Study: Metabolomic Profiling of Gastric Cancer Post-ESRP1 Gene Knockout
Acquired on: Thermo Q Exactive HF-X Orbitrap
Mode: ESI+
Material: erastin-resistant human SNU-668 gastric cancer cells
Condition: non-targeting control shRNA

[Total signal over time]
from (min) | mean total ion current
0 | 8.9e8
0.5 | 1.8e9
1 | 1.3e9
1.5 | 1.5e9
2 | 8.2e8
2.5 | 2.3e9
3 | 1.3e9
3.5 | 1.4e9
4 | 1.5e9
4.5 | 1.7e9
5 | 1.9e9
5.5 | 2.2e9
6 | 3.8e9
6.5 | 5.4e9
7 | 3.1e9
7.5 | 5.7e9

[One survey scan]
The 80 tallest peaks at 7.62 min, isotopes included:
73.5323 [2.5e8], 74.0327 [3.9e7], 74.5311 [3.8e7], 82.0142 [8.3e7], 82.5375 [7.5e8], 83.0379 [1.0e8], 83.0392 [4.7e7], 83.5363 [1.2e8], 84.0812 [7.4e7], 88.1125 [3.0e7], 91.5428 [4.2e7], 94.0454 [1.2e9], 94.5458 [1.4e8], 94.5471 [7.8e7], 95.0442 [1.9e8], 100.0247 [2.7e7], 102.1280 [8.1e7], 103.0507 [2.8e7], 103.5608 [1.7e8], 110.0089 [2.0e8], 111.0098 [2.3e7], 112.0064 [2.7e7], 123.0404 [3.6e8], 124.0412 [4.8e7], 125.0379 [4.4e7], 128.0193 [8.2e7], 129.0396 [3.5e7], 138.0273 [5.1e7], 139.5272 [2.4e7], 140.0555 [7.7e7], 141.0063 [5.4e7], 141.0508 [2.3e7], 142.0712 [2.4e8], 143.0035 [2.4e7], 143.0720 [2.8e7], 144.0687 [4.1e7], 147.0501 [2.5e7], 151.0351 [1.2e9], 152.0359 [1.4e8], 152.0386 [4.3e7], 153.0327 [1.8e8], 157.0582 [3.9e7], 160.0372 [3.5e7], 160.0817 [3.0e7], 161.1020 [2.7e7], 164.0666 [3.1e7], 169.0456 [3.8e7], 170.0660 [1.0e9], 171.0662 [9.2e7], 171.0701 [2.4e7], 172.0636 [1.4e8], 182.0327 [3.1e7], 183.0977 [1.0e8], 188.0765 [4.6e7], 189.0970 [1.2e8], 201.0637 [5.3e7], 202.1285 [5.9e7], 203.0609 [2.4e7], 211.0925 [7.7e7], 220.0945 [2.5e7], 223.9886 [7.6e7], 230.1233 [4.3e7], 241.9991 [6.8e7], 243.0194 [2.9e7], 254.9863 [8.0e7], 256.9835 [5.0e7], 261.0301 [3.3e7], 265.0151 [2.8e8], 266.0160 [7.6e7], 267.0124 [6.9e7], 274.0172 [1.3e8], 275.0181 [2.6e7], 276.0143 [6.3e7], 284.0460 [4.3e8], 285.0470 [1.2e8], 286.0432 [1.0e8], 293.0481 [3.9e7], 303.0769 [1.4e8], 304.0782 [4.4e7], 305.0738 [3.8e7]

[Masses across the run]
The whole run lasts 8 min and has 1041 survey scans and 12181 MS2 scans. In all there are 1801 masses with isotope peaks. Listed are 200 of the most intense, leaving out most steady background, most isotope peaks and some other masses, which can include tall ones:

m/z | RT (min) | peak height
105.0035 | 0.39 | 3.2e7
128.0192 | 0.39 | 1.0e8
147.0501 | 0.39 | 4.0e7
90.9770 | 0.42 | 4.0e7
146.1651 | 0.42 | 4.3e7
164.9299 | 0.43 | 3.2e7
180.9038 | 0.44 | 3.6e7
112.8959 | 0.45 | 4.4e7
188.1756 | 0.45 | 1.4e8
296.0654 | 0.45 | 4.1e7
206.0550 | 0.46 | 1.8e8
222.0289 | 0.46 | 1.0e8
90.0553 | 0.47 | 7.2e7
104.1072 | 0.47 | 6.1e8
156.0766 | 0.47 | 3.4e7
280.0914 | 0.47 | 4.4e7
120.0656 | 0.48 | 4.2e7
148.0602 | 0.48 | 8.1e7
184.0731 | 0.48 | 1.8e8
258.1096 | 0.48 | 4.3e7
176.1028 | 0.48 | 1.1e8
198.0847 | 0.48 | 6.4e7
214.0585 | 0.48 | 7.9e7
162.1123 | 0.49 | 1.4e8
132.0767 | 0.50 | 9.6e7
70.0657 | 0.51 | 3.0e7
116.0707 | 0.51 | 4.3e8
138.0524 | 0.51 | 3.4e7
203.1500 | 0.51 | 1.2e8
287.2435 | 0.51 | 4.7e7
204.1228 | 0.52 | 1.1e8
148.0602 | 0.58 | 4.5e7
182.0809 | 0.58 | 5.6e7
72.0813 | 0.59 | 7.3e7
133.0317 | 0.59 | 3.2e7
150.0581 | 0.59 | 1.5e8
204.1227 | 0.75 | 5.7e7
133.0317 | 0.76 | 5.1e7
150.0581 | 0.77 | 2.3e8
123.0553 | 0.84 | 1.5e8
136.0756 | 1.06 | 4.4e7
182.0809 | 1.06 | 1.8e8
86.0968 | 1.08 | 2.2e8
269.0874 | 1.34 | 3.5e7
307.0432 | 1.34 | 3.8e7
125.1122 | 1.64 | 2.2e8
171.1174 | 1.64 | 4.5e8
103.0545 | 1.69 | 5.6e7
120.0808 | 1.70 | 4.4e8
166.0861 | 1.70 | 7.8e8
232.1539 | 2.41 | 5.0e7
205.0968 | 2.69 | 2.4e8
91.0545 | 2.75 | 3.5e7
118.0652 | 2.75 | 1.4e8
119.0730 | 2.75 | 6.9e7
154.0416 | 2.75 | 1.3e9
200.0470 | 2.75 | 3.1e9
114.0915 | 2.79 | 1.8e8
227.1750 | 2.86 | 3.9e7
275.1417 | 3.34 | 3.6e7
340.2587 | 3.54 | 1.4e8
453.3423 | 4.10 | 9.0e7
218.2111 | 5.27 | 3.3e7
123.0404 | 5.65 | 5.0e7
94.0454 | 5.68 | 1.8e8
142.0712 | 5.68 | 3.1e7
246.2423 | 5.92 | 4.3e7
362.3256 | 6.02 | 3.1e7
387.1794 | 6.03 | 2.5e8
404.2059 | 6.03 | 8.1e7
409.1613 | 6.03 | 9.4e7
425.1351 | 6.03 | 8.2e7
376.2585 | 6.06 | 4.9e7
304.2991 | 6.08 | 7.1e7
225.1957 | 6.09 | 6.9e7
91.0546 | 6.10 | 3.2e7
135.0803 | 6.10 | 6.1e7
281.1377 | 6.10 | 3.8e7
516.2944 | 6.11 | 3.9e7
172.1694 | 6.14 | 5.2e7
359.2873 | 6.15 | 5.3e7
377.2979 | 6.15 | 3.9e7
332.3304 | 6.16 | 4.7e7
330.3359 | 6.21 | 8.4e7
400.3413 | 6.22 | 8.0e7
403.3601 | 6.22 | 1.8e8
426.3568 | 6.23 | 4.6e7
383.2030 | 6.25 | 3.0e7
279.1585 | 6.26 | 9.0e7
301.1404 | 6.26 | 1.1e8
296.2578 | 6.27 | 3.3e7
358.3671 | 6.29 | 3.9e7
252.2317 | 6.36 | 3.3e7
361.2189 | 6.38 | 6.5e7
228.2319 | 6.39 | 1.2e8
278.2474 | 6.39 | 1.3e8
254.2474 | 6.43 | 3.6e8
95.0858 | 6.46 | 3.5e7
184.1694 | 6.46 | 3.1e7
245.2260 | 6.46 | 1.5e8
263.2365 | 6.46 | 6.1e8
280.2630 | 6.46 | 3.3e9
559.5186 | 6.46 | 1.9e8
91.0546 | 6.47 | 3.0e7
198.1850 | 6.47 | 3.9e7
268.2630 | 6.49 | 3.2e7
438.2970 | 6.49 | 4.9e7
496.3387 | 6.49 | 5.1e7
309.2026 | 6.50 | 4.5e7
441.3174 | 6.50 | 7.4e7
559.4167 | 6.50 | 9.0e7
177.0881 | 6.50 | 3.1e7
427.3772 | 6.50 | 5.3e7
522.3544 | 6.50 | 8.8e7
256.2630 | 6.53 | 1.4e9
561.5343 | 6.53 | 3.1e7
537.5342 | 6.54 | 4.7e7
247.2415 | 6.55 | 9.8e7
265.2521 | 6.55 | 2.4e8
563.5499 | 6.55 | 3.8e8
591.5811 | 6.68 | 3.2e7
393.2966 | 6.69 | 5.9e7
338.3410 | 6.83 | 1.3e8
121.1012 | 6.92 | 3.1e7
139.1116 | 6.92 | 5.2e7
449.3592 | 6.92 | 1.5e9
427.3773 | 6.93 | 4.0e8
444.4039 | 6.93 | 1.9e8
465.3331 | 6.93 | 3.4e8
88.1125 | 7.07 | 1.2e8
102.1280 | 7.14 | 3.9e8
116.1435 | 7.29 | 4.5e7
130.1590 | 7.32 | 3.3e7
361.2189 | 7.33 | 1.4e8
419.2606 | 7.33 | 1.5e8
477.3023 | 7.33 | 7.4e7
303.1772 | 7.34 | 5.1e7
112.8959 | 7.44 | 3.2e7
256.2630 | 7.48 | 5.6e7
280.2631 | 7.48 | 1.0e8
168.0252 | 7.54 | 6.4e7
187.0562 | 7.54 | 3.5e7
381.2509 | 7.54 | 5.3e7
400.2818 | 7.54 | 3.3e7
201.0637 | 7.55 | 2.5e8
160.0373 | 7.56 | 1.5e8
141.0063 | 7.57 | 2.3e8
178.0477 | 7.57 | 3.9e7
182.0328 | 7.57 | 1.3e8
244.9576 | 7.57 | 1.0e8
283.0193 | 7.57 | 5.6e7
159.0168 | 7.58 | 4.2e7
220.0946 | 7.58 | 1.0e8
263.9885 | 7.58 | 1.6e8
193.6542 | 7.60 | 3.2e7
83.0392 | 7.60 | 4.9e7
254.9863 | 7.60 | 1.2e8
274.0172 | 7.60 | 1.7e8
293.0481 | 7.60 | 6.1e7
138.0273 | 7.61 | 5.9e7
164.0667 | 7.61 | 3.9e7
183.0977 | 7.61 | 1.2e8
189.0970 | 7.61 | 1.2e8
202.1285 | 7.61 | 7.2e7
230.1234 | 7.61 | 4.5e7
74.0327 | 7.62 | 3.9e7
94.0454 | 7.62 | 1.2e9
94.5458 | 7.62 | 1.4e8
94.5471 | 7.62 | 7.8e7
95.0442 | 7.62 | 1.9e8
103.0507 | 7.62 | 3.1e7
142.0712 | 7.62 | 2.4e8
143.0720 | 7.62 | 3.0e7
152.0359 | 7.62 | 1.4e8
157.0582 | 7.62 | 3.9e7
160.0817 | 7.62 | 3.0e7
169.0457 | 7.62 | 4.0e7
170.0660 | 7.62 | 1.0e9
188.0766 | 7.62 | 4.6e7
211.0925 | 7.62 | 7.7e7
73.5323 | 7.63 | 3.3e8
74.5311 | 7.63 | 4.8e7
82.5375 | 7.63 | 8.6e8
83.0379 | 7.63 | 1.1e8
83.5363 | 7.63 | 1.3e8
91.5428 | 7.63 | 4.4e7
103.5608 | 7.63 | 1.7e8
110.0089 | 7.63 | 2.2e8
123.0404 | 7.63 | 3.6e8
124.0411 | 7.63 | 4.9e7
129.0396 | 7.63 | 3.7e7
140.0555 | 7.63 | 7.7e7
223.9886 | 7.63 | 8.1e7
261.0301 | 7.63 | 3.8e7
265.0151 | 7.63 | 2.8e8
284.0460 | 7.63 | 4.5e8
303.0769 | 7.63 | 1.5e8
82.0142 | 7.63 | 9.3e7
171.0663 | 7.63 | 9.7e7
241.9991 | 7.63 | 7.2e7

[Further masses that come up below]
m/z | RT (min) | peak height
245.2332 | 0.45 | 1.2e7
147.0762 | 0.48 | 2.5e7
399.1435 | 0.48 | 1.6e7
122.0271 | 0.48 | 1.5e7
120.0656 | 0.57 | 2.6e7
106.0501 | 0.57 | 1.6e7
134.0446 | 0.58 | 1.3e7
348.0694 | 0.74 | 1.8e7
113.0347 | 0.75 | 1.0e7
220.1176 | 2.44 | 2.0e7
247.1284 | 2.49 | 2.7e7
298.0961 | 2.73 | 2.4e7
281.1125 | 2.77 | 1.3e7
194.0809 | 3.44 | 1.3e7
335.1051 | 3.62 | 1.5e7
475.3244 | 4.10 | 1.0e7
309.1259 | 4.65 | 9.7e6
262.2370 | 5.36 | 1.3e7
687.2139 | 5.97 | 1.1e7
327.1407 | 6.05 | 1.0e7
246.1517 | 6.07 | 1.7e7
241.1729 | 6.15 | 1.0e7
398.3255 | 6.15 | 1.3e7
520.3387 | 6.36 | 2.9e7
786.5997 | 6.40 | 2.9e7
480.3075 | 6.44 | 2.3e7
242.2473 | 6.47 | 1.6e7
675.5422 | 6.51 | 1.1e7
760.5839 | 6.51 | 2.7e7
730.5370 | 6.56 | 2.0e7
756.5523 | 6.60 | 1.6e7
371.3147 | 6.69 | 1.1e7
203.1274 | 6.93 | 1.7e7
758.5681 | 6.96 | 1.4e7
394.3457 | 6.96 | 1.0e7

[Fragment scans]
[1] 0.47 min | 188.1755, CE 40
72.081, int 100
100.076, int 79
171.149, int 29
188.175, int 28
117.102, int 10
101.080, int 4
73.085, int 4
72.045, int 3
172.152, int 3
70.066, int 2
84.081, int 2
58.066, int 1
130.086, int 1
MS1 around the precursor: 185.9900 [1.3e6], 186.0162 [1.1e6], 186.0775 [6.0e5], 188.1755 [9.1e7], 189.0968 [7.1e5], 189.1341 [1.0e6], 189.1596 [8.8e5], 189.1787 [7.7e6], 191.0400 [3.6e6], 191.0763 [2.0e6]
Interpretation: Neutral formula C9H21N3O ([M+H]+); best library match N1-Acetylspermidine, SMILES CC(=O)NCCCNCCCCN. Compound class: Organic acids and derivatives / Carboximidic acids and derivatives.
Fragment ions: m/z 58.066 C3H8N+; m/z 70.066 C4H8N+; m/z 72.045 C3H6NO+; m/z 72.081 C4H10N+ from *CCCCN; m/z 84.081 C5H10N+; m/z 100.076 C5H10NO+ from *CCCNC(C)=O; m/z 117.102 C5H13N2O+ from *NCCCNC(C)=O; m/z 171.149 C9H19N2O+ (NH3 lost); m/z 188.175 precursor

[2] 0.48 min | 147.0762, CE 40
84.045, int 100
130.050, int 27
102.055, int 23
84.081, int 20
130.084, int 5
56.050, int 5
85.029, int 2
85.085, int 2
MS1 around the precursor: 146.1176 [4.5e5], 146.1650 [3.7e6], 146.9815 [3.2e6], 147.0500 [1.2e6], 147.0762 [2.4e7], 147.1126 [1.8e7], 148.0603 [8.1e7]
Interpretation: [M+H]+, C5H10N2O3, N=C(O)CCC(N)C(=O)O, Glutamine [level 2]. Compound class: Organic acids and derivatives / Carboxylic acids and derivatives.
Fragment ions: m/z 56.050 C3H6N+ (C2H5NO3 lost); m/z 84.045 C4H6NO+ (CH5NO2 lost); m/z 85.029 C4H5O2+ (CH6N2O lost); m/z 102.055 C4H8NO2+ (CH3NO lost); m/z 130.050 C5H8NO3+ (NH3 lost)

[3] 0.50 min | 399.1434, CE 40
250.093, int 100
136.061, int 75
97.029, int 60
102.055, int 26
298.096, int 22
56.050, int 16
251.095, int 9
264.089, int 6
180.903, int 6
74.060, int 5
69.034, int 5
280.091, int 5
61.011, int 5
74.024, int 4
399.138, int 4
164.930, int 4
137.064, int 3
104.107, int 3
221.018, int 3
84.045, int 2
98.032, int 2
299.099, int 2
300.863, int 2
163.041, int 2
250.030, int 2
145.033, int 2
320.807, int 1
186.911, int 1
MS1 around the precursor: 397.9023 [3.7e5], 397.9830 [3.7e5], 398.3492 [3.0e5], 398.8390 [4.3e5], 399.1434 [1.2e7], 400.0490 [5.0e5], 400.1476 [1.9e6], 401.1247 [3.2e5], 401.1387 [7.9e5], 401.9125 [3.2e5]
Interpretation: Putatively S-adenosyl-L-methionine (C15H23N6O5S, [M]+): C[S+](CCC(N)C(=O)O)CC1OC(n2cnc3c(N)ncnc32)C(O)C1O. (Nucleosides, nucleotides, and analogues / 5-deoxyribonucleosides).
Fragment ions: m/z 56.050 C3H6N+; m/z 61.011 C2H5S+; m/z 69.034 C4H5O+; m/z 74.024 C2H4NO2+; m/z 74.060 C3H8NO+; m/z 84.045 C4H6NO+; m/z 97.029 C5H5O2+; m/z 102.055 C4H8NO2+ from *CCC(N)C(=O)O; m/z 145.033 C6H9O2S+; m/z 250.093 C10H12N5O3+ from *CC1OC(n2cnc3c(N)ncnc32)C(O)C1O; m/z 264.089 C14H10N5O+; m/z 298.096 C11H16N5O3S+

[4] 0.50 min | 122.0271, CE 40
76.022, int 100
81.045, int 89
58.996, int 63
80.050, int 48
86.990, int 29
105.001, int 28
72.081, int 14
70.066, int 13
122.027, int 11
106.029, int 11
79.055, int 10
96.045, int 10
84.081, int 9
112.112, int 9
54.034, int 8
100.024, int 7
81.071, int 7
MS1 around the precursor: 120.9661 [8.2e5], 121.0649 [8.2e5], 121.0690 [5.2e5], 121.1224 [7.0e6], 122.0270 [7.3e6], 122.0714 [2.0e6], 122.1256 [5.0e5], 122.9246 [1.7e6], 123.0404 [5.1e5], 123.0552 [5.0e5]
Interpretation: Best structure, with high confidence: Cysteine, NC(CS)C(=O)O (C3H7NO2S, [M+H]+). (p = 0.93). Class: Carboxylic acids and derivatives.
Candidates for C3H7NO2S [M+H]+, with the chance of each: 0.93 Cysteine, NC(CS)C(=O)O; 0.07 none of these
Fragment ions: m/z 54.034 C3H4N+; m/z 58.996 C2H3S+ (CH5NO2 lost); m/z 76.022 C2H6NS+ (CH2O2 lost); m/z 86.990 C3H3OS+ (H2O + NH3 lost); m/z 105.001 C3H5O2S+ (NH3 lost); m/z 122.027 precursor

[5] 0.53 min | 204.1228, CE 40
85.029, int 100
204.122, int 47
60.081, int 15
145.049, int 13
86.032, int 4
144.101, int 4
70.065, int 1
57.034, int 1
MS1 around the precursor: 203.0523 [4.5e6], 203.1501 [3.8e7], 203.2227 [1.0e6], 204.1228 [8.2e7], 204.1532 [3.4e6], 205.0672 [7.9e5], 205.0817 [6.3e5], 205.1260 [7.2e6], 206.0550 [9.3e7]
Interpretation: Acetylcarnitine, C9H18NO4, [M]+, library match (level 2). SMILES CC(=O)OC(CC(=O)O)C[N+](C)(C)C In shorthand, CAR 2:0. Belongs to Lipids and lipid-like molecules > Fatty Acyls.
Fragment ions: m/z 60.081 C3H10N+ protonated trimethylamine; m/z 85.029 C4H5O2+ acylcarnitine marker; m/z 144.101 C7H14NO2+ (C2H4O2 lost); m/z 145.049 C6H9O4+ from *CC(CC(=O)O)OC(C)=O; m/z 204.122 precursor

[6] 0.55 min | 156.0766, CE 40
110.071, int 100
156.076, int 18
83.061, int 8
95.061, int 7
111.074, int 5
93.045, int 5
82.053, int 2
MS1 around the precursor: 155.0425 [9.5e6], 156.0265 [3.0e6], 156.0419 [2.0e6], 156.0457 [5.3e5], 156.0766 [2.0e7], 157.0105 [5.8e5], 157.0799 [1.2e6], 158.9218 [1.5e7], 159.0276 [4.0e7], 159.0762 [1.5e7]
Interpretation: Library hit: histidine; C6H9N3O2; [M+H]+; NC(Cc1cnc[nH]1)C(=O)O. Class: Organic acids and derivatives / Carboxylic acids and derivatives.
Fragment ions: m/z 83.061 C4H7N2+ from *Cc1cnc[nH]1; m/z 93.045 C5H5N2+ (CH5NO2 lost); m/z 95.061 C5H7N2+ (CH3NO2 lost); m/z 110.071 C5H8N3+ histidine immonium; m/z 156.076 precursor

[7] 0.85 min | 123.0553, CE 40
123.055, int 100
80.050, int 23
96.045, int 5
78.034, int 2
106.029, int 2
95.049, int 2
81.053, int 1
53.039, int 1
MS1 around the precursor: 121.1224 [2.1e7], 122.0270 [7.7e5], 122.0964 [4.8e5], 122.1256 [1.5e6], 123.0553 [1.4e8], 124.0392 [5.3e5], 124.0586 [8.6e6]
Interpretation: Putatively Nicotinamide (C6H6N2O, [M+H]+): c1cncc(C(N)=O)c1. Compound class: Organoheterocyclic compounds / Pyridines and derivatives.
Fragment ions: m/z 53.039 C4H5+ (C2H2N2O lost); m/z 78.034 C5H4N+ (CH3NO lost); m/z 80.050 C5H6N+ (HNCO lost); m/z 96.045 C5H6NO+ (HCN lost); m/z 106.029 C6H4NO+ (NH3 lost); m/z 123.055 precursor

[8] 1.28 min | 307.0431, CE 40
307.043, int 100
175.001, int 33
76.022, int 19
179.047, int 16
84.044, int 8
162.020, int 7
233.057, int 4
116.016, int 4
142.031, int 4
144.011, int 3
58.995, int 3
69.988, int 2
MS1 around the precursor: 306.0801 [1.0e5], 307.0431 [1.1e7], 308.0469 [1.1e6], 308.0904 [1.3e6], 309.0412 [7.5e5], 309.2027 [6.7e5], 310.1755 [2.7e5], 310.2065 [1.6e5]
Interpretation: Likely Inosine, O=c1nc[nH]c2c1ncn2C1OC(CO)C(O)C1O (C10H12N4O5, [M+K]+). (p = 0.85). Class: Purine nucleosides. This ion alone may not settle the call.
Fragment ions: m/z 84.044 C4H6NO+; m/z 175.001 C4H8KO5+; m/z 179.047 C8H12KO2+; m/z 233.057 C9H12KN3O2+•; m/z 307.043 precursor

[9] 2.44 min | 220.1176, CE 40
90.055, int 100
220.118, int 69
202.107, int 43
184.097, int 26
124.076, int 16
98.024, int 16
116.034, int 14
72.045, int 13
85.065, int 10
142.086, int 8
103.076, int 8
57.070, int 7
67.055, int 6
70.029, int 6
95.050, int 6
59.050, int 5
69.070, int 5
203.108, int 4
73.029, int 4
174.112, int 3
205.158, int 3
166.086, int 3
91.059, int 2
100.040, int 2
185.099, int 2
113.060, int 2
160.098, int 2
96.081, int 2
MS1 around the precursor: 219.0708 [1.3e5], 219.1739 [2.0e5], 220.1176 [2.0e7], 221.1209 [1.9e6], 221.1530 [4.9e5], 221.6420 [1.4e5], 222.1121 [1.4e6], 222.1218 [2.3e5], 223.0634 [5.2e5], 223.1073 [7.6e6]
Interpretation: pantothenic acid, C9H17NO5, [M+H]+, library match (level 2). SMILES OCC(C)(C)C(O)C(=O)NCCC(=O)O. (Organic oxygen compounds > Organooxygen compounds).
Fragment ions: m/z 57.070 C4H9+; m/z 59.050 C3H7O+; m/z 67.055 C5H7+; m/z 69.070 C5H9+; m/z 70.029 C3H4NO+; m/z 72.045 C3H6NO+; m/z 73.029 C3H5O2+; m/z 85.065 C5H9O+; m/z 90.055 C3H8NO2+; m/z 95.050 C6H7O+; m/z 98.024 C4H4NO2+; m/z 100.040 C4H6NO2+; m/z 103.076 C5H11O2+ from *C(O)C(C)(C)CO; m/z 113.060 C6H9O2+; m/z 116.034 C4H6NO3+ from *C(=O)NCCC(=O)O; m/z 124.076 C7H10NO+; m/z 142.086 C7H12NO2+ (C2H6O3 lost); m/z 160.098 C7H14NO3+ from *CNC(=O)C(O)C(C)(C)CO; m/z 166.086 C9H12NO2+ (3 H2O lost); m/z 174.112 C8H16NO3+ (CH2O2 lost); m/z 184.097 C9H14NO3+ (2 H2O lost); m/z 202.107 C9H16NO4+ (H2O lost); m/z 220.118 precursor

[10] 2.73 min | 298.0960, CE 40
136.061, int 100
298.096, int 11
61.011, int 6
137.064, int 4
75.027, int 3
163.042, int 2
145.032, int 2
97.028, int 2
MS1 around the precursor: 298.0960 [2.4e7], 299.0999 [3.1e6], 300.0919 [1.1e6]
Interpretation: [M+H]+, C11H15N5O3S, CSCC1OC(n2cnc3c(N)ncnc32)C(O)C1O, 5'-methylthioadenosine [level 2]. Compound class: Nucleosides, nucleotides, and analogues > 5-deoxyribonucleosides.
Fragment ions: m/z 61.011 C2H5S+; m/z 75.027 C3H7S+; m/z 97.028 C5H5O2+; m/z 136.061 C5H6N5+ protonated adenine; m/z 145.032 C6H9O2S+; m/z 163.042 C6H11O3S+ from *C1OC(CSC)C(O)C1O; m/z 298.096 precursor

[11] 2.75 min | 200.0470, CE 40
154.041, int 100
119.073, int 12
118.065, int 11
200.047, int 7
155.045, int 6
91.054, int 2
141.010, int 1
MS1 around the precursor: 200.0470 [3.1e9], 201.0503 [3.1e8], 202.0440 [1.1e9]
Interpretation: Neutral formula C9H10ClNO2 ([M+H]+); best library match Fenclonine, SMILES c1cc(CC(N)C(=O)O)ccc1Cl. (Organic acids and derivatives > Carboxylic acids and derivatives).
Fragment ions: m/z 118.065 C8H8N+ (CH3ClO2 lost); m/z 119.073 C8H9N+•; m/z 141.010 C7H6ClO+ (C2H5NO lost); m/z 154.041 C8H9ClN+ (CH2O2 lost); m/z 200.047 precursor

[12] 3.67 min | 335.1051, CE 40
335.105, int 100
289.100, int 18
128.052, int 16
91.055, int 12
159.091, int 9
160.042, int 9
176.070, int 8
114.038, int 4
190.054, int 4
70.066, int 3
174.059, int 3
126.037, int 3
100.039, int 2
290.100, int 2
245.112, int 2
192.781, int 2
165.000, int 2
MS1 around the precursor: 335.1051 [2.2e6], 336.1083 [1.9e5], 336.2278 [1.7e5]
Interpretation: Formula C16H18N2O4S, ion [M+H]+. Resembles Penicillin G (CC1(C)SC2C(NC(=O)Cc3ccccc3)C(=O)N2C1C(=O)O) but not peak for peak; possibly an isomer. Belongs to Carboxylic acids and derivatives.
Fragment ions: m/z 91.055 C7H7+; m/z 114.038 C5H8NS+; m/z 128.052 C6H10NS+; m/z 159.091 C10H11N2+; m/z 160.042 C6H10NO2S+; m/z 289.100 C15H17N2O2S+ (CH2O2 lost); m/z 335.105 precursor

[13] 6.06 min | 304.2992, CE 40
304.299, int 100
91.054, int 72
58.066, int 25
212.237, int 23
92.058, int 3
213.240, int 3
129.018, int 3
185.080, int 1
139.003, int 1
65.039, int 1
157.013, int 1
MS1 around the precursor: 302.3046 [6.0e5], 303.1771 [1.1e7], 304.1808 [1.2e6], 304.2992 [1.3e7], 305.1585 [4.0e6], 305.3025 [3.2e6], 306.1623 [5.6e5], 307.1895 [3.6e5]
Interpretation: [M]+ of C21H38N: Benzododecinium, CCCCCCCCCCCC[N+](C)(C)Cc1ccccc1, or an isomer much like it. (p = 0.95). Class: Benzene and substituted derivatives.
Candidates for C21H38N [M]+, with the chance of each: 0.48 Benzododecinium, CCCCCCCCCCCC[N+](C)(C)Cc1ccccc1; 0.52 none of these
Fragment ions: m/z 58.066 C3H8N+; m/z 91.054 C7H7+; m/z 212.237 C14H30N+ (C7H8 lost); m/z 304.299 precursor

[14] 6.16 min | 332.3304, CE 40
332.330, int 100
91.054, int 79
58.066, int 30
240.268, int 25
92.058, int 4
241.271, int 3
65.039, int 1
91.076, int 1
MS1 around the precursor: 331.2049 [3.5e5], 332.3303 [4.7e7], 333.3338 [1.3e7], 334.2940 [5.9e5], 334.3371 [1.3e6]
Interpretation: Likely Benzyl-dimethyl-tetradecylammonium, CCCCCCCCCCCCCC[N+](C)(C)Cc1ccccc1 or a close isomer (C23H42N, [M]+). (p = 0.86). Class: Benzene and substituted derivatives.
Fragment ions: m/z 58.066 C3H8N+; m/z 91.054 C7H7+; m/z 240.268 C16H34N+ (C7H8 lost); m/z 332.330 precursor

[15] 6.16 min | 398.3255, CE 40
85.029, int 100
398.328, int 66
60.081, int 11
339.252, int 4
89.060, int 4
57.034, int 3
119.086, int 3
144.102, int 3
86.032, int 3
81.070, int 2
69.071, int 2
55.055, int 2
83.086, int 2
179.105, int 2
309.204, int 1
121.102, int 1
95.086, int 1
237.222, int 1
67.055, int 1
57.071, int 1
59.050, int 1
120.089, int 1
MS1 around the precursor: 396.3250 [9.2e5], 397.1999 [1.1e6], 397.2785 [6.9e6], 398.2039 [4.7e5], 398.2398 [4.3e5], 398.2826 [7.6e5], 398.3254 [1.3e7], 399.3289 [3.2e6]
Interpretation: acylcarnitine; CAR 16:1; C23H43NO4; [M+H]+. The chain is known only by its carbons and double bonds.
Fragment ions: m/z 60.081 C3H10N+; m/z 85.029 C4H5O2+; m/z 398.328 precursor

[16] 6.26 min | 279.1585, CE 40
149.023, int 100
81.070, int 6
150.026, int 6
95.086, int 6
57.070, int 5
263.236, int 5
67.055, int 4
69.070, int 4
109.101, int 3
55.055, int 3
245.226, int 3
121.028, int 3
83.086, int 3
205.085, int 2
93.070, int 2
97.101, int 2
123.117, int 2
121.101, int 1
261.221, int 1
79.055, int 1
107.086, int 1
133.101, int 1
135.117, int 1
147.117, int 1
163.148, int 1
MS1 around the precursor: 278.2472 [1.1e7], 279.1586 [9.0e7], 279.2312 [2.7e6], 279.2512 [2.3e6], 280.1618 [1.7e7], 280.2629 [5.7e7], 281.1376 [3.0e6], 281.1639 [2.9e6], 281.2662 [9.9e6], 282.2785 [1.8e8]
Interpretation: Dibutyl phthalate, C16H22O4, [M+H]+, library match (level 2). SMILES CCCCOC(=O)c1ccccc1C(=O)OCCCC A positional isomer or stereoisomer could give the same spectrum. Belongs to Benzene and substituted derivatives.
Fragment ions: m/z 55.055 C4H7+; m/z 57.070 C4H9+; m/z 67.055 C5H7+; m/z 69.070 C5H9+; m/z 79.055 C6H7+; m/z 81.070 C6H9+; m/z 95.086 C7H11+; m/z 109.101 C8H13+; m/z 121.028 C7H5O2+; m/z 121.101 C9H13+; m/z 123.117 C9H15+; m/z 133.101 C10H13+; m/z 135.117 C10H15+; m/z 149.023 C8H5O3+

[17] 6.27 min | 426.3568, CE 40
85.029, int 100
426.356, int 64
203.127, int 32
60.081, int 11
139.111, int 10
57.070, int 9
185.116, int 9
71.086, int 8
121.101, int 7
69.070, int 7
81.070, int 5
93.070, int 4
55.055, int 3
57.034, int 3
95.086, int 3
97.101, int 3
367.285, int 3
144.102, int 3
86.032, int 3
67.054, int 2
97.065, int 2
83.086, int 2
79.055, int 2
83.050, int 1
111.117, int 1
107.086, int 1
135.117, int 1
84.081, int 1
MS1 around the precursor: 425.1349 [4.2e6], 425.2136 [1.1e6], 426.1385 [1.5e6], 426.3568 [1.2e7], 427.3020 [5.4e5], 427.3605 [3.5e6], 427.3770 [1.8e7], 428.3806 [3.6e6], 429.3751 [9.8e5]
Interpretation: acylcarnitine; CAR 18:1; C25H47NO4; [M+H]+.
Fragment ions: m/z 57.070 C4H9+; m/z 60.081 C3H10N+; m/z 69.070 C5H9+; m/z 71.086 C5H11+; m/z 81.070 C6H9+; m/z 85.029 C4H5O2+; m/z 93.070 C7H9+; m/z 121.101 C9H13+; m/z 139.111 C9H15O+; m/z 185.116 C10H17O3+; m/z 203.127 C10H19O4+; m/z 426.356 precursor

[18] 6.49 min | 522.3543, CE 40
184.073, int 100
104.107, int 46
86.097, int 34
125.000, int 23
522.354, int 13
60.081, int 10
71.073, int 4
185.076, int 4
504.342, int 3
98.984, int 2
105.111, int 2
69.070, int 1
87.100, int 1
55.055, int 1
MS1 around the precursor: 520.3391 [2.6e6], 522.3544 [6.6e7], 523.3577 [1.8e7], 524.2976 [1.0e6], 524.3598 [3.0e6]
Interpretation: Level 3: LPC 18:1 | C26H52NO7P | [M+H]+.
Fragment ions: m/z 60.081 C3H10N+; m/z 86.097 C5H12N+; m/z 104.107 C5H14NO+; m/z 125.000 C2H6O4P+; m/z 184.073 C5H15NO4P+; m/z 522.354 precursor

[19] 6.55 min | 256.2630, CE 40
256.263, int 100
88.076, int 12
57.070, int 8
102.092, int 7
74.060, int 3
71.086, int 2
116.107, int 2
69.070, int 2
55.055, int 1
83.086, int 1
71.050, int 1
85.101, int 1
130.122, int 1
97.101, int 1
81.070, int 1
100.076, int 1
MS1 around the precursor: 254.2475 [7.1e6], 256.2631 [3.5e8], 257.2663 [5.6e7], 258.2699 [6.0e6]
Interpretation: C16H33NO, seen as [M+H]+. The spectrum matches Palmitamide, CCCCCCCCCCCCCCCC(N)=O (MSI level 2). Shorthand FA 16:0 amide. The spectrum does not place double bonds or branches. Compound class: Lipids and lipid-like molecules / Fatty Acyls.
Fragment ions: m/z 55.055 C4H7+; m/z 57.070 C4H9+; m/z 69.070 C5H9+; m/z 71.050 C4H7O+; m/z 71.086 C5H11+; m/z 74.060 C3H8NO+; m/z 81.070 C6H9+; m/z 83.086 C6H11+; m/z 85.101 C6H13+; m/z 88.076 C4H10NO+; m/z 97.101 C7H13+; m/z 100.076 C5H10NO+; m/z 102.092 C5H12NO+; m/z 116.107 C6H14NO+; m/z 130.122 C7H16NO+; m/z 256.263 precursor

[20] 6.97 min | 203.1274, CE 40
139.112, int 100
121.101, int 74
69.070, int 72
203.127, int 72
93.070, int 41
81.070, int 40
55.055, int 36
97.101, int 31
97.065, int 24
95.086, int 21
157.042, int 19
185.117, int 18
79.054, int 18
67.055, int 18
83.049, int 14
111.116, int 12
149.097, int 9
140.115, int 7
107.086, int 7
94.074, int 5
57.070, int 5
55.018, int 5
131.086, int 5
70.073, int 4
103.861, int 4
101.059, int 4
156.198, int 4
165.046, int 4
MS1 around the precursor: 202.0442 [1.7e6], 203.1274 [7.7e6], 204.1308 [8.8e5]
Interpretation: Neutral formula C10H18O4 ([M+H]+); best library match Sebacic acid, SMILES O=C(O)CCCCCCCCC(=O)O. Lipid shorthand: FA 10:1;O2. (Lipids and lipid-like molecules > Fatty Acyls).
Fragment ions: m/z 55.055 C4H7+; m/z 67.055 C5H7+; m/z 69.070 C5H9+; m/z 79.054 C6H7+; m/z 81.070 C6H9+; m/z 83.049 C5H7O+; m/z 93.070 C7H9+; m/z 95.086 C7H11+; m/z 97.065 C6H9O+; m/z 97.101 C7H13+; m/z 107.086 C8H11+; m/z 111.116 C8H15+ (C2H4O4 lost); m/z 121.101 C9H13+; m/z 131.086 C10H11+; m/z 139.112 C9H15O+ (CH2O2 + H2O lost); m/z 149.097 C10H13O+ (3 H2O lost); m/z 203.127 precursor

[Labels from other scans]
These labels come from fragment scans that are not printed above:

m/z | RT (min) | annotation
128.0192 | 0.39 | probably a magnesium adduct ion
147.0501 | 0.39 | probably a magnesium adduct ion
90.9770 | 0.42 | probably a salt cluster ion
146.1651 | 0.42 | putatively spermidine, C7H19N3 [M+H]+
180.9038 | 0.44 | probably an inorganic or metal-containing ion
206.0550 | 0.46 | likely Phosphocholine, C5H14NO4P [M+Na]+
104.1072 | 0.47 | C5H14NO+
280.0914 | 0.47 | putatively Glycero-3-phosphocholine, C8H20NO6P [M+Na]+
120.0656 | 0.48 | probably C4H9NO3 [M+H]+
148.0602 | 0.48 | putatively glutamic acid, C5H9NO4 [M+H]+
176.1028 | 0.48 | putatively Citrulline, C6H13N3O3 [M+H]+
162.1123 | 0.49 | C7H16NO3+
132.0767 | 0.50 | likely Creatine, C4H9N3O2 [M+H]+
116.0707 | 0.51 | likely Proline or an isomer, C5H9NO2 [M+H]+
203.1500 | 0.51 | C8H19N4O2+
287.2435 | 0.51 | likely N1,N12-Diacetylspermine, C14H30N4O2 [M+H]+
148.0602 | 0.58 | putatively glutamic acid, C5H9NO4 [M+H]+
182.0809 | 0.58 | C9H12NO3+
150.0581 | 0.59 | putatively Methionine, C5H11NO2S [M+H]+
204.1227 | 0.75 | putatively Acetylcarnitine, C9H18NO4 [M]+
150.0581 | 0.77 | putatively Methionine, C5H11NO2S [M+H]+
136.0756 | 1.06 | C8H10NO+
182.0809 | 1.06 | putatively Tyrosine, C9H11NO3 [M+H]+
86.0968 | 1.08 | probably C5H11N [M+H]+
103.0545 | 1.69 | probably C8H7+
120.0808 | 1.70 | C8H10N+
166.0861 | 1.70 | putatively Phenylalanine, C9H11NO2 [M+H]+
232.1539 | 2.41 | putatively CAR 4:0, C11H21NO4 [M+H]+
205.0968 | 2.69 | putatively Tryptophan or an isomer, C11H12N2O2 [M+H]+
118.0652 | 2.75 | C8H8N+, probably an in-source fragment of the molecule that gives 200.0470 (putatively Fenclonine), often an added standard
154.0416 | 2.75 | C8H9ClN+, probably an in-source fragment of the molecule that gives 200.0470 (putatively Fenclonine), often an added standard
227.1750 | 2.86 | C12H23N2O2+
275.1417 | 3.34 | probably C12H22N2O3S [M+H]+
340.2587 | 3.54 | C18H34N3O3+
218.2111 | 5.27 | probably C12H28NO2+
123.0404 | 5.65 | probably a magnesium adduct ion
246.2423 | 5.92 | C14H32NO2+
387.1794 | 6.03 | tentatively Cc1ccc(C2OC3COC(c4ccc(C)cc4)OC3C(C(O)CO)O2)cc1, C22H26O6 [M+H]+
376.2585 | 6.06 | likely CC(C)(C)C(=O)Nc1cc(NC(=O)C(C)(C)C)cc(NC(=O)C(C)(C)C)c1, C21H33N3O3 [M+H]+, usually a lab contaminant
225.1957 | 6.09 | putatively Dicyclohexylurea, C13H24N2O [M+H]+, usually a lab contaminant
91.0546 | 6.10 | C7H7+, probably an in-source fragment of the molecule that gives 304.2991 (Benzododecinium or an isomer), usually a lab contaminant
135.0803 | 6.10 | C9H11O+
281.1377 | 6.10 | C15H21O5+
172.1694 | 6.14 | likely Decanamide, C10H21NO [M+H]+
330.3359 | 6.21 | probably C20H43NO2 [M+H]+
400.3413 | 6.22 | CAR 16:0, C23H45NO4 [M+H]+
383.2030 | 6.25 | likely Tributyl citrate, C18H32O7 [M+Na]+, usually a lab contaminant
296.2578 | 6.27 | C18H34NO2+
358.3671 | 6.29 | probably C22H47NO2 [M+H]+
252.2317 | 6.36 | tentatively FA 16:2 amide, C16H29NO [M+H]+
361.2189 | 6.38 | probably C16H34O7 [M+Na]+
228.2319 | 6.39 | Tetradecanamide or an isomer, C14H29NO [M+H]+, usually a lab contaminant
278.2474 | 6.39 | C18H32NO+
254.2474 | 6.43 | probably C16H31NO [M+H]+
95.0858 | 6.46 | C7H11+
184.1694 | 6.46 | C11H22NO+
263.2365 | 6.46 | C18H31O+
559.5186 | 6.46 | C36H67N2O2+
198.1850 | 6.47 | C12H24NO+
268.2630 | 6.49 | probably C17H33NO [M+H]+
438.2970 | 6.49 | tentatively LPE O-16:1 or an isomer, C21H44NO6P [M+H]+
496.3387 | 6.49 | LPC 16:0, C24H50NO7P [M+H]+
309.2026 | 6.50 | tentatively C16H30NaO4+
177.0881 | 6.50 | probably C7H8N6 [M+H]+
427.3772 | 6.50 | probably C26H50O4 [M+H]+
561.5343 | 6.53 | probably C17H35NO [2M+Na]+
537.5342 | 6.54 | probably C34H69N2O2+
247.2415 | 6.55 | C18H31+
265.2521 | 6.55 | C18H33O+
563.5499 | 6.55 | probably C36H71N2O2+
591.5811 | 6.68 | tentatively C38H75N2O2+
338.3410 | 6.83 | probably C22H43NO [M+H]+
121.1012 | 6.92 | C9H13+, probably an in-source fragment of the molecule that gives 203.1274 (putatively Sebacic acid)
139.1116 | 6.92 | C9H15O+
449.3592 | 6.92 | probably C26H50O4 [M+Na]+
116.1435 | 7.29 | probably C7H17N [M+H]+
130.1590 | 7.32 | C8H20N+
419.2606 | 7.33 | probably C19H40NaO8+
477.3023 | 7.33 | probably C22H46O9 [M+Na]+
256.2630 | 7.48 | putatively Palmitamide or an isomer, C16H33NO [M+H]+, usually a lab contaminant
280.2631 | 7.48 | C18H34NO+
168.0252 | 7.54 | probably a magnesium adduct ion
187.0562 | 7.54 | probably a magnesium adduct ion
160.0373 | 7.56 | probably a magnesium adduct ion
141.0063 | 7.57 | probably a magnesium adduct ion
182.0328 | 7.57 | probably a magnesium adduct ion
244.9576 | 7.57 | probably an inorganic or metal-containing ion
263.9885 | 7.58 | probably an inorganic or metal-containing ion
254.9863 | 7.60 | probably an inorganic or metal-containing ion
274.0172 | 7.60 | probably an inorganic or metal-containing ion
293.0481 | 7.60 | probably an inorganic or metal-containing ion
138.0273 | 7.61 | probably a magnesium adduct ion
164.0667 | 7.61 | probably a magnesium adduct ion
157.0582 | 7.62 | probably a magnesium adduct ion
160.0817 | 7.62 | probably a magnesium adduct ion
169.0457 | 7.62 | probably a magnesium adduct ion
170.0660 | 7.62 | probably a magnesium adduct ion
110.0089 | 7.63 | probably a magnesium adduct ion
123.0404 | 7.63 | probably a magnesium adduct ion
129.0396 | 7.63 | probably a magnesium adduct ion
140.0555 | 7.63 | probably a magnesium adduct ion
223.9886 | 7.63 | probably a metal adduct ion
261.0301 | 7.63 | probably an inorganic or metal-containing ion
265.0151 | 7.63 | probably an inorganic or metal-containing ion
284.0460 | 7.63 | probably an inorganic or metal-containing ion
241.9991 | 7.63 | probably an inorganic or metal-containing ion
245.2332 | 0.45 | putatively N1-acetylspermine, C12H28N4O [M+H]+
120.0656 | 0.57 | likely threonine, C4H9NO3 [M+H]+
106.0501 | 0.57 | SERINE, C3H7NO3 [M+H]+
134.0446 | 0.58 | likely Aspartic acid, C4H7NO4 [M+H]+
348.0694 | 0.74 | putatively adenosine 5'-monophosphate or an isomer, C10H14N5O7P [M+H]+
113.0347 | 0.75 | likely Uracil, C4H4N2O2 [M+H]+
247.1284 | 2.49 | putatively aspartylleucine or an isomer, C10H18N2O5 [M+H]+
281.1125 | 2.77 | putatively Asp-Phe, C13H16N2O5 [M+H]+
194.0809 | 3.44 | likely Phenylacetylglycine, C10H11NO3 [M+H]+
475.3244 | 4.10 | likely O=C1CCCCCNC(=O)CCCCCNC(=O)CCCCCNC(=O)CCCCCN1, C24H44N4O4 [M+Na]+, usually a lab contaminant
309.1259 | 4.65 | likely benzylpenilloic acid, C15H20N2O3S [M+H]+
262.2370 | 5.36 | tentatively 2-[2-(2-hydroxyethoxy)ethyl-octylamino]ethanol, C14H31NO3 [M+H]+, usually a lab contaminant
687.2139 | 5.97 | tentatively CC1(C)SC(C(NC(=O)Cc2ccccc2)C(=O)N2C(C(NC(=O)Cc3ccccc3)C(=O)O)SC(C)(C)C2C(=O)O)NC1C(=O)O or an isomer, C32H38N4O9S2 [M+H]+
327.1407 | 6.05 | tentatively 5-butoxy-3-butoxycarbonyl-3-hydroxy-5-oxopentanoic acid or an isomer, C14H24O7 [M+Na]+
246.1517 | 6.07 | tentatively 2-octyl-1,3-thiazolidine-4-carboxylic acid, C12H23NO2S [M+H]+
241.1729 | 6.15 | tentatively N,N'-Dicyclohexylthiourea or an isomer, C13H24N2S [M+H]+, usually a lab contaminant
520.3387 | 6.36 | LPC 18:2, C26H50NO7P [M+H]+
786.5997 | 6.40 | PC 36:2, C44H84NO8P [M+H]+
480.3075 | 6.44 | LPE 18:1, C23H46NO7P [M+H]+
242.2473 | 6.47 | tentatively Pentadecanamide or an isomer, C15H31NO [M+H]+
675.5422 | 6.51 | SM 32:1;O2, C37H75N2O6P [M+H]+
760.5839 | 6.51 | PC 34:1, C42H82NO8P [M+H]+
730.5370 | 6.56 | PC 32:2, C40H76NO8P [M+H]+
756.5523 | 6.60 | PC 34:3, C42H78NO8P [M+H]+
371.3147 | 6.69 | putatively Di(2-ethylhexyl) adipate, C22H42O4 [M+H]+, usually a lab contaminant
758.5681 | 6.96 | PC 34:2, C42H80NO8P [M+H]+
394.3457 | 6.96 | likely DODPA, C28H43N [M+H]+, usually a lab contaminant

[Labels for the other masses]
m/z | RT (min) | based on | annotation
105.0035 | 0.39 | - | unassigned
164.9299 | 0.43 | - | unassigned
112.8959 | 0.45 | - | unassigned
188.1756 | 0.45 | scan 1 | putatively N1-Acetylspermidine, C9H21N3O [M+H]+
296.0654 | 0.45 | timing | probably [M+K]+ of the molecule that gives 280.0914 (putatively Glycero-3-phosphocholine)
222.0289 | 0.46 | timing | probably [M+K]+ of the molecule that gives 206.0550 (likely Phosphocholine)
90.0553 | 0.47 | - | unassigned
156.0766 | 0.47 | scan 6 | putatively histidine, C6H9N3O2 [M+H]+
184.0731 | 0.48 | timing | probably [M+H]+ of the molecule that gives 206.0550 (likely Phosphocholine)
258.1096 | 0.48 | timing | probably [M+H]+ of the molecule that gives 280.0914 (putatively Glycero-3-phosphocholine)
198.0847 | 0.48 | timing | probably [M+Na]+ of the molecule that gives 176.1028 (putatively Citrulline)
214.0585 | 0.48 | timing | probably [M+K]+ of the molecule that gives 176.1028 (putatively Citrulline)
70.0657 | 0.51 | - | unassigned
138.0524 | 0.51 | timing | probably [M+Na]+ of the molecule that gives 116.0707 (likely Proline or an isomer)
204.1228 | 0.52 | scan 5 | putatively Acetylcarnitine, C9H18NO4 [M]+
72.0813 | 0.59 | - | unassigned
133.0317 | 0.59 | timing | probably [M+H-NH3]+ of the molecule that gives 150.0581 (putatively Methionine)
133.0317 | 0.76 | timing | probably [M+H-NH3]+ of the molecule that gives 150.0581 (putatively Methionine)
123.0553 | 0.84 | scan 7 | putatively Nicotinamide, C6H6N2O [M+H]+
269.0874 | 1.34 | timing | probably [M+H]+ of the molecule that gives 307.0432 (likely Inosine)
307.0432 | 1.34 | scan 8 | likely Inosine, C10H12N4O5 [M+K]+
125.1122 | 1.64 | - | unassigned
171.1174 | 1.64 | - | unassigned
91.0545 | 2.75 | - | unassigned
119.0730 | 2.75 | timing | probably an in-source fragment of the molecule that gives 200.0470 (putatively Fenclonine), often an added standard
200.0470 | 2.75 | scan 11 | putatively Fenclonine, C9H10ClNO2 [M+H]+, often an added standard
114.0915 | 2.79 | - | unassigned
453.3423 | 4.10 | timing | probably [M+H]+ of the molecule that gives 475.3244 (likely O=C1CCCCCNC(=O)CCCCCNC(=O)CCCCCNC(=O)CCCCCN1), usually a lab contaminant
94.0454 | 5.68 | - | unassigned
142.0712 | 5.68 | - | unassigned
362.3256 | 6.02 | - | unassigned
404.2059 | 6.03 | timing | probably [M+NH4]+ of the molecule that gives 387.1794 (C22H26O6)
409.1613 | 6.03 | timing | probably [M+Na]+ of the molecule that gives 387.1794 (C22H26O6)
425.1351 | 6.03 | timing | probably [M+K]+ of the molecule that gives 387.1794 (C22H26O6)
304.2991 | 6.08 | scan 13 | Benzododecinium or an isomer, C21H38N [M]+, usually a lab contaminant
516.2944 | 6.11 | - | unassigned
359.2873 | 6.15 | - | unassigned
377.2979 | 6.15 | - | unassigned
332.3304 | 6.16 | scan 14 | likely Benzyl-dimethyl-tetradecylammonium or an isomer, C23H42N [M]+, usually a lab contaminant
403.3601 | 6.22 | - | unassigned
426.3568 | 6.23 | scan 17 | CAR 18:1, C25H47NO4 [M+H]+
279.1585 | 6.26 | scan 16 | putatively Dibutyl phthalate or an isomer, C16H22O4 [M+H]+, usually a lab contaminant
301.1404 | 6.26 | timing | probably [M+Na]+ of the molecule that gives 279.1585 (putatively Dibutyl phthalate or an isomer), usually a lab contaminant
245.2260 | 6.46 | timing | probably [M+H-H2O]+ of the molecule that gives 263.2365 (C18H30O)
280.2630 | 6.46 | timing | probably [M+NH4]+ of the molecule that gives 263.2365 (C18H30O)
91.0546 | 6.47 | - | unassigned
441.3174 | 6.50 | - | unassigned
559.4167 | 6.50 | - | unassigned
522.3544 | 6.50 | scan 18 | LPC 18:1, C26H52NO7P [M+H]+
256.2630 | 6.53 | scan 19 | putatively Palmitamide or an isomer, C16H33NO [M+H]+, usually a lab contaminant
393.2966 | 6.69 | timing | probably [M+Na]+ of the molecule that gives 371.3147 (putatively Di(2-ethylhexyl) adipate), usually a lab contaminant
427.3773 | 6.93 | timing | probably [M+H]+ of the molecule that gives 449.3592 (C26H50O4)
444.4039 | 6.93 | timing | probably [M+NH4]+ of the molecule that gives 449.3592 (C26H50O4)
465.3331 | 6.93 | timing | probably [M+K]+ of the molecule that gives 449.3592 (C26H50O4)
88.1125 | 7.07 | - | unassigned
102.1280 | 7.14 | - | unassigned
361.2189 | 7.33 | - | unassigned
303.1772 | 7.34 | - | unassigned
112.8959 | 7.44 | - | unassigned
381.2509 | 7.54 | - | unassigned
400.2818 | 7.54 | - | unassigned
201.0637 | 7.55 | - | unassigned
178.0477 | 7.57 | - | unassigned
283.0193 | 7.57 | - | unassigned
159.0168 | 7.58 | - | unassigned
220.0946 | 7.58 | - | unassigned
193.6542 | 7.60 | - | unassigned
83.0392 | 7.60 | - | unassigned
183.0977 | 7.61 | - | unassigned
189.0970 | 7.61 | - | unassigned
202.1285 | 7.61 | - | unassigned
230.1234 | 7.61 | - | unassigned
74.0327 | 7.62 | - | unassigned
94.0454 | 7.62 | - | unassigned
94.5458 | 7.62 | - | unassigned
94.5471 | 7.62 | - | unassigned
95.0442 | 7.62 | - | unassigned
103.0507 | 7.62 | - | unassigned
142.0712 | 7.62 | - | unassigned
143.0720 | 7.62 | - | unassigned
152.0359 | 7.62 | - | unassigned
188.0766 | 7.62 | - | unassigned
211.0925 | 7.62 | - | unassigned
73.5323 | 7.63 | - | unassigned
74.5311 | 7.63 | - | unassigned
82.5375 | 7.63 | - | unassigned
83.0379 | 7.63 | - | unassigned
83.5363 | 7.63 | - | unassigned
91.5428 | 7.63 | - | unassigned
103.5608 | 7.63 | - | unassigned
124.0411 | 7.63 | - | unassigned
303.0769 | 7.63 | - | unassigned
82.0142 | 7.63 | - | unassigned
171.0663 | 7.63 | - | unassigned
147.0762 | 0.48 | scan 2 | putatively Glutamine, C5H10N2O3 [M+H]+
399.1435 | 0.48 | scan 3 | putatively S-adenosyl-L-methionine, C15H23N6O5S [M]+
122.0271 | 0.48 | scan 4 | Cysteine, C3H7NO2S [M+H]+
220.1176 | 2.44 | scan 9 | putatively pantothenic acid, C9H17NO5 [M+H]+
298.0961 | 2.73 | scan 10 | putatively 5'-methylthioadenosine, C11H15N5O3S [M+H]+
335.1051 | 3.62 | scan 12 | tentatively Penicillin G or an isomer, C16H18N2O4S [M+H]+
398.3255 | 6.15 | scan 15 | CAR 16:1, C23H43NO4 [M+H]+
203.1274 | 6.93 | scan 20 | putatively Sebacic acid, C10H18O4 [M+H]+

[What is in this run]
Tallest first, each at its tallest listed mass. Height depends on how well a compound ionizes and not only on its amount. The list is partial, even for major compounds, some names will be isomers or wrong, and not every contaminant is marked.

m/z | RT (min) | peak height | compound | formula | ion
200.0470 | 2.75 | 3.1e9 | putatively Fenclonine, often an added standard | C9H10ClNO2 | [M+H]+
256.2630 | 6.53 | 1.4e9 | putatively Palmitamide or an isomer, usually a lab contaminant | C16H33NO | [M+H]+
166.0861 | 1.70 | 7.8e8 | putatively Phenylalanine | C9H11NO2 | [M+H]+
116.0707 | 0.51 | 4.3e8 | likely Proline or an isomer | C5H9NO2 | [M+H]+
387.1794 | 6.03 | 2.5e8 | tentatively Cc1ccc(C2OC3COC(c4ccc(C)cc4)OC3C(C(O)CO)O2)cc1 | C22H26O6 | [M+H]+
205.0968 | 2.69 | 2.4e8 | putatively Tryptophan or an isomer | C11H12N2O2 | [M+H]+
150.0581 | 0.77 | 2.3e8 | putatively Methionine | C5H11NO2S | [M+H]+
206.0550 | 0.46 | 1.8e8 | likely Phosphocholine | C5H14NO4P | [M+Na]+
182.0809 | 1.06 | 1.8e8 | putatively Tyrosine | C9H11NO3 | [M+H]+
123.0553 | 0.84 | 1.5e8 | putatively Nicotinamide | C6H6N2O | [M+H]+
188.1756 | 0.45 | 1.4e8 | putatively N1-Acetylspermidine | C9H21N3O | [M+H]+
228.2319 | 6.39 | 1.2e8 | Tetradecanamide or an isomer, usually a lab contaminant | C14H29NO | [M+H]+
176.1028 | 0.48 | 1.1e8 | putatively Citrulline | C6H13N3O3 | [M+H]+
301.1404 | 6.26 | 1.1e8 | putatively Dibutyl phthalate or an isomer, usually a lab contaminant | C16H22O4 | probably [M+Na]+
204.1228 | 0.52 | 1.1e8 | putatively Acetylcarnitine | C9H18NO4 | [M]+
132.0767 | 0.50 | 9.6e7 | likely Creatine | C4H9N3O2 | [M+H]+
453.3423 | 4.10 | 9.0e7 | likely O=C1CCCCCNC(=O)CCCCCNC(=O)CCCCCNC(=O)CCCCCN1, usually a lab contaminant | C24H44N4O4 | probably [M+H]+
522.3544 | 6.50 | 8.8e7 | LPC 18:1 | C26H52NO7P | [M+H]+
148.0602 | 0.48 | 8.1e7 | putatively glutamic acid | C5H9NO4 | [M+H]+
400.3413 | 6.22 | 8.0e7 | CAR 16:0 | C23H45NO4 | [M+H]+
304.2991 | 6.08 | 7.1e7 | Benzododecinium or an isomer, usually a lab contaminant | C21H38N | [M]+
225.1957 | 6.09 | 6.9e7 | putatively Dicyclohexylurea, usually a lab contaminant | C13H24N2O | [M+H]+
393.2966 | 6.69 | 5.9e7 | putatively Di(2-ethylhexyl) adipate, usually a lab contaminant | C22H42O4 | probably [M+Na]+
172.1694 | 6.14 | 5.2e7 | likely Decanamide | C10H21NO | [M+H]+
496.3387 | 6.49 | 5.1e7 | LPC 16:0 | C24H50NO7P | [M+H]+
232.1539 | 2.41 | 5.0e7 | putatively CAR 4:0 | C11H21NO4 | [M+H]+
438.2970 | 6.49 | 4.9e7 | tentatively LPE O-16:1 or an isomer | C21H44NO6P | [M+H]+
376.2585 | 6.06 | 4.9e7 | likely CC(C)(C)C(=O)Nc1cc(NC(=O)C(C)(C)C)cc(NC(=O)C(C)(C)C)c1, usually a lab contaminant | C21H33N3O3 | [M+H]+
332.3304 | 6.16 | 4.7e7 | likely Benzyl-dimethyl-tetradecylammonium or an isomer, usually a lab contaminant | C23H42N | [M]+
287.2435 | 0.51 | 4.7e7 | likely N1,N12-Diacetylspermine | C14H30N4O2 | [M+H]+
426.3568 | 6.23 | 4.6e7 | CAR 18:1 | C25H47NO4 | [M+H]+
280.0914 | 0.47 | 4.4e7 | putatively Glycero-3-phosphocholine | C8H20NO6P | [M+Na]+
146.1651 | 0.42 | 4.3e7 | putatively spermidine | C7H19N3 | [M+H]+
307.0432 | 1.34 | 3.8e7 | likely Inosine | C10H12N4O5 | [M+K]+
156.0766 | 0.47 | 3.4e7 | putatively histidine | C6H9N3O2 | [M+H]+
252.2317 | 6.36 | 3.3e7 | tentatively FA 16:2 amide | C16H29NO | [M+H]+
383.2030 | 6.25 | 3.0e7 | likely Tributyl citrate, usually a lab contaminant | C18H32O7 | [M+Na]+
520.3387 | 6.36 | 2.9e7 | LPC 18:2 | C26H50NO7P | [M+H]+
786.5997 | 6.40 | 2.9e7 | PC 36:2 | C44H84NO8P | [M+H]+
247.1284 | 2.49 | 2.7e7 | putatively aspartylleucine or an isomer | C10H18N2O5 | [M+H]+
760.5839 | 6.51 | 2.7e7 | PC 34:1 | C42H82NO8P | [M+H]+
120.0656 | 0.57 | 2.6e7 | likely threonine | C4H9NO3 | [M+H]+
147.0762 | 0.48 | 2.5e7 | putatively Glutamine | C5H10N2O3 | [M+H]+
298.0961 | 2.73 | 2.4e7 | putatively 5'-methylthioadenosine | C11H15N5O3S | [M+H]+
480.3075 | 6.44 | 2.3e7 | LPE 18:1 | C23H46NO7P | [M+H]+
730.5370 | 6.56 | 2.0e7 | PC 32:2 | C40H76NO8P | [M+H]+
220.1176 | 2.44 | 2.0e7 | putatively pantothenic acid | C9H17NO5 | [M+H]+
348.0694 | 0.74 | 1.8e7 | putatively adenosine 5'-monophosphate or an isomer | C10H14N5O7P | [M+H]+
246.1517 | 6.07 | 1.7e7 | tentatively 2-octyl-1,3-thiazolidine-4-carboxylic acid | C12H23NO2S | [M+H]+
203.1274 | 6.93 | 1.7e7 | putatively Sebacic acid | C10H18O4 | [M+H]+
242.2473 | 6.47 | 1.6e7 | tentatively Pentadecanamide or an isomer | C15H31NO | [M+H]+
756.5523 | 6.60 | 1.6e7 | PC 34:3 | C42H78NO8P | [M+H]+
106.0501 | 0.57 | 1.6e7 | SERINE | C3H7NO3 | [M+H]+
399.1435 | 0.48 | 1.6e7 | putatively S-adenosyl-L-methionine | C15H23N6O5S | [M]+
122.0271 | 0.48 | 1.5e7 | Cysteine | C3H7NO2S | [M+H]+
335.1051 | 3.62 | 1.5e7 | tentatively Penicillin G or an isomer | C16H18N2O4S | [M+H]+
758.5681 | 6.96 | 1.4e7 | PC 34:2 | C42H80NO8P | [M+H]+
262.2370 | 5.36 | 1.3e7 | tentatively 2-[2-(2-hydroxyethoxy)ethyl-octylamino]ethanol, usually a lab contaminant | C14H31NO3 | [M+H]+
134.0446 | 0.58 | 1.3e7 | likely Aspartic acid | C4H7NO4 | [M+H]+
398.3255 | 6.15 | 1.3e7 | CAR 16:1 | C23H43NO4 | [M+H]+
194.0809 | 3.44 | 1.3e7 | likely Phenylacetylglycine | C10H11NO3 | [M+H]+
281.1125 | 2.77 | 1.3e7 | putatively Asp-Phe | C13H16N2O5 | [M+H]+
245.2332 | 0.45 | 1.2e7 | putatively N1-acetylspermine | C12H28N4O | [M+H]+
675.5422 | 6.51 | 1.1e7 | SM 32:1;O2 | C37H75N2O6P | [M+H]+
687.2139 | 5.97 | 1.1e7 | tentatively CC1(C)SC(C(NC(=O)Cc2ccccc2)C(=O)N2C(C(NC(=O)Cc3ccccc3)C(=O)O)SC(C)(C)C2C(=O)O)NC1C(=O)O or an isomer | C32H38N4O9S2 | [M+H]+
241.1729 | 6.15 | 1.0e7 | tentatively N,N'-Dicyclohexylthiourea or an isomer, usually a lab contaminant | C13H24N2S | [M+H]+
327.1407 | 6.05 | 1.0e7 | tentatively 5-butoxy-3-butoxycarbonyl-3-hydroxy-5-oxopentanoic acid or an isomer | C14H24O7 | [M+Na]+
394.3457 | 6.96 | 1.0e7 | likely DODPA, usually a lab contaminant | C28H43N | [M+H]+
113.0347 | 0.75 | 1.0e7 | likely Uracil | C4H4N2O2 | [M+H]+
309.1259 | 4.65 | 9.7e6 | likely benzylpenilloic acid | C15H20N2O3S | [M+H]+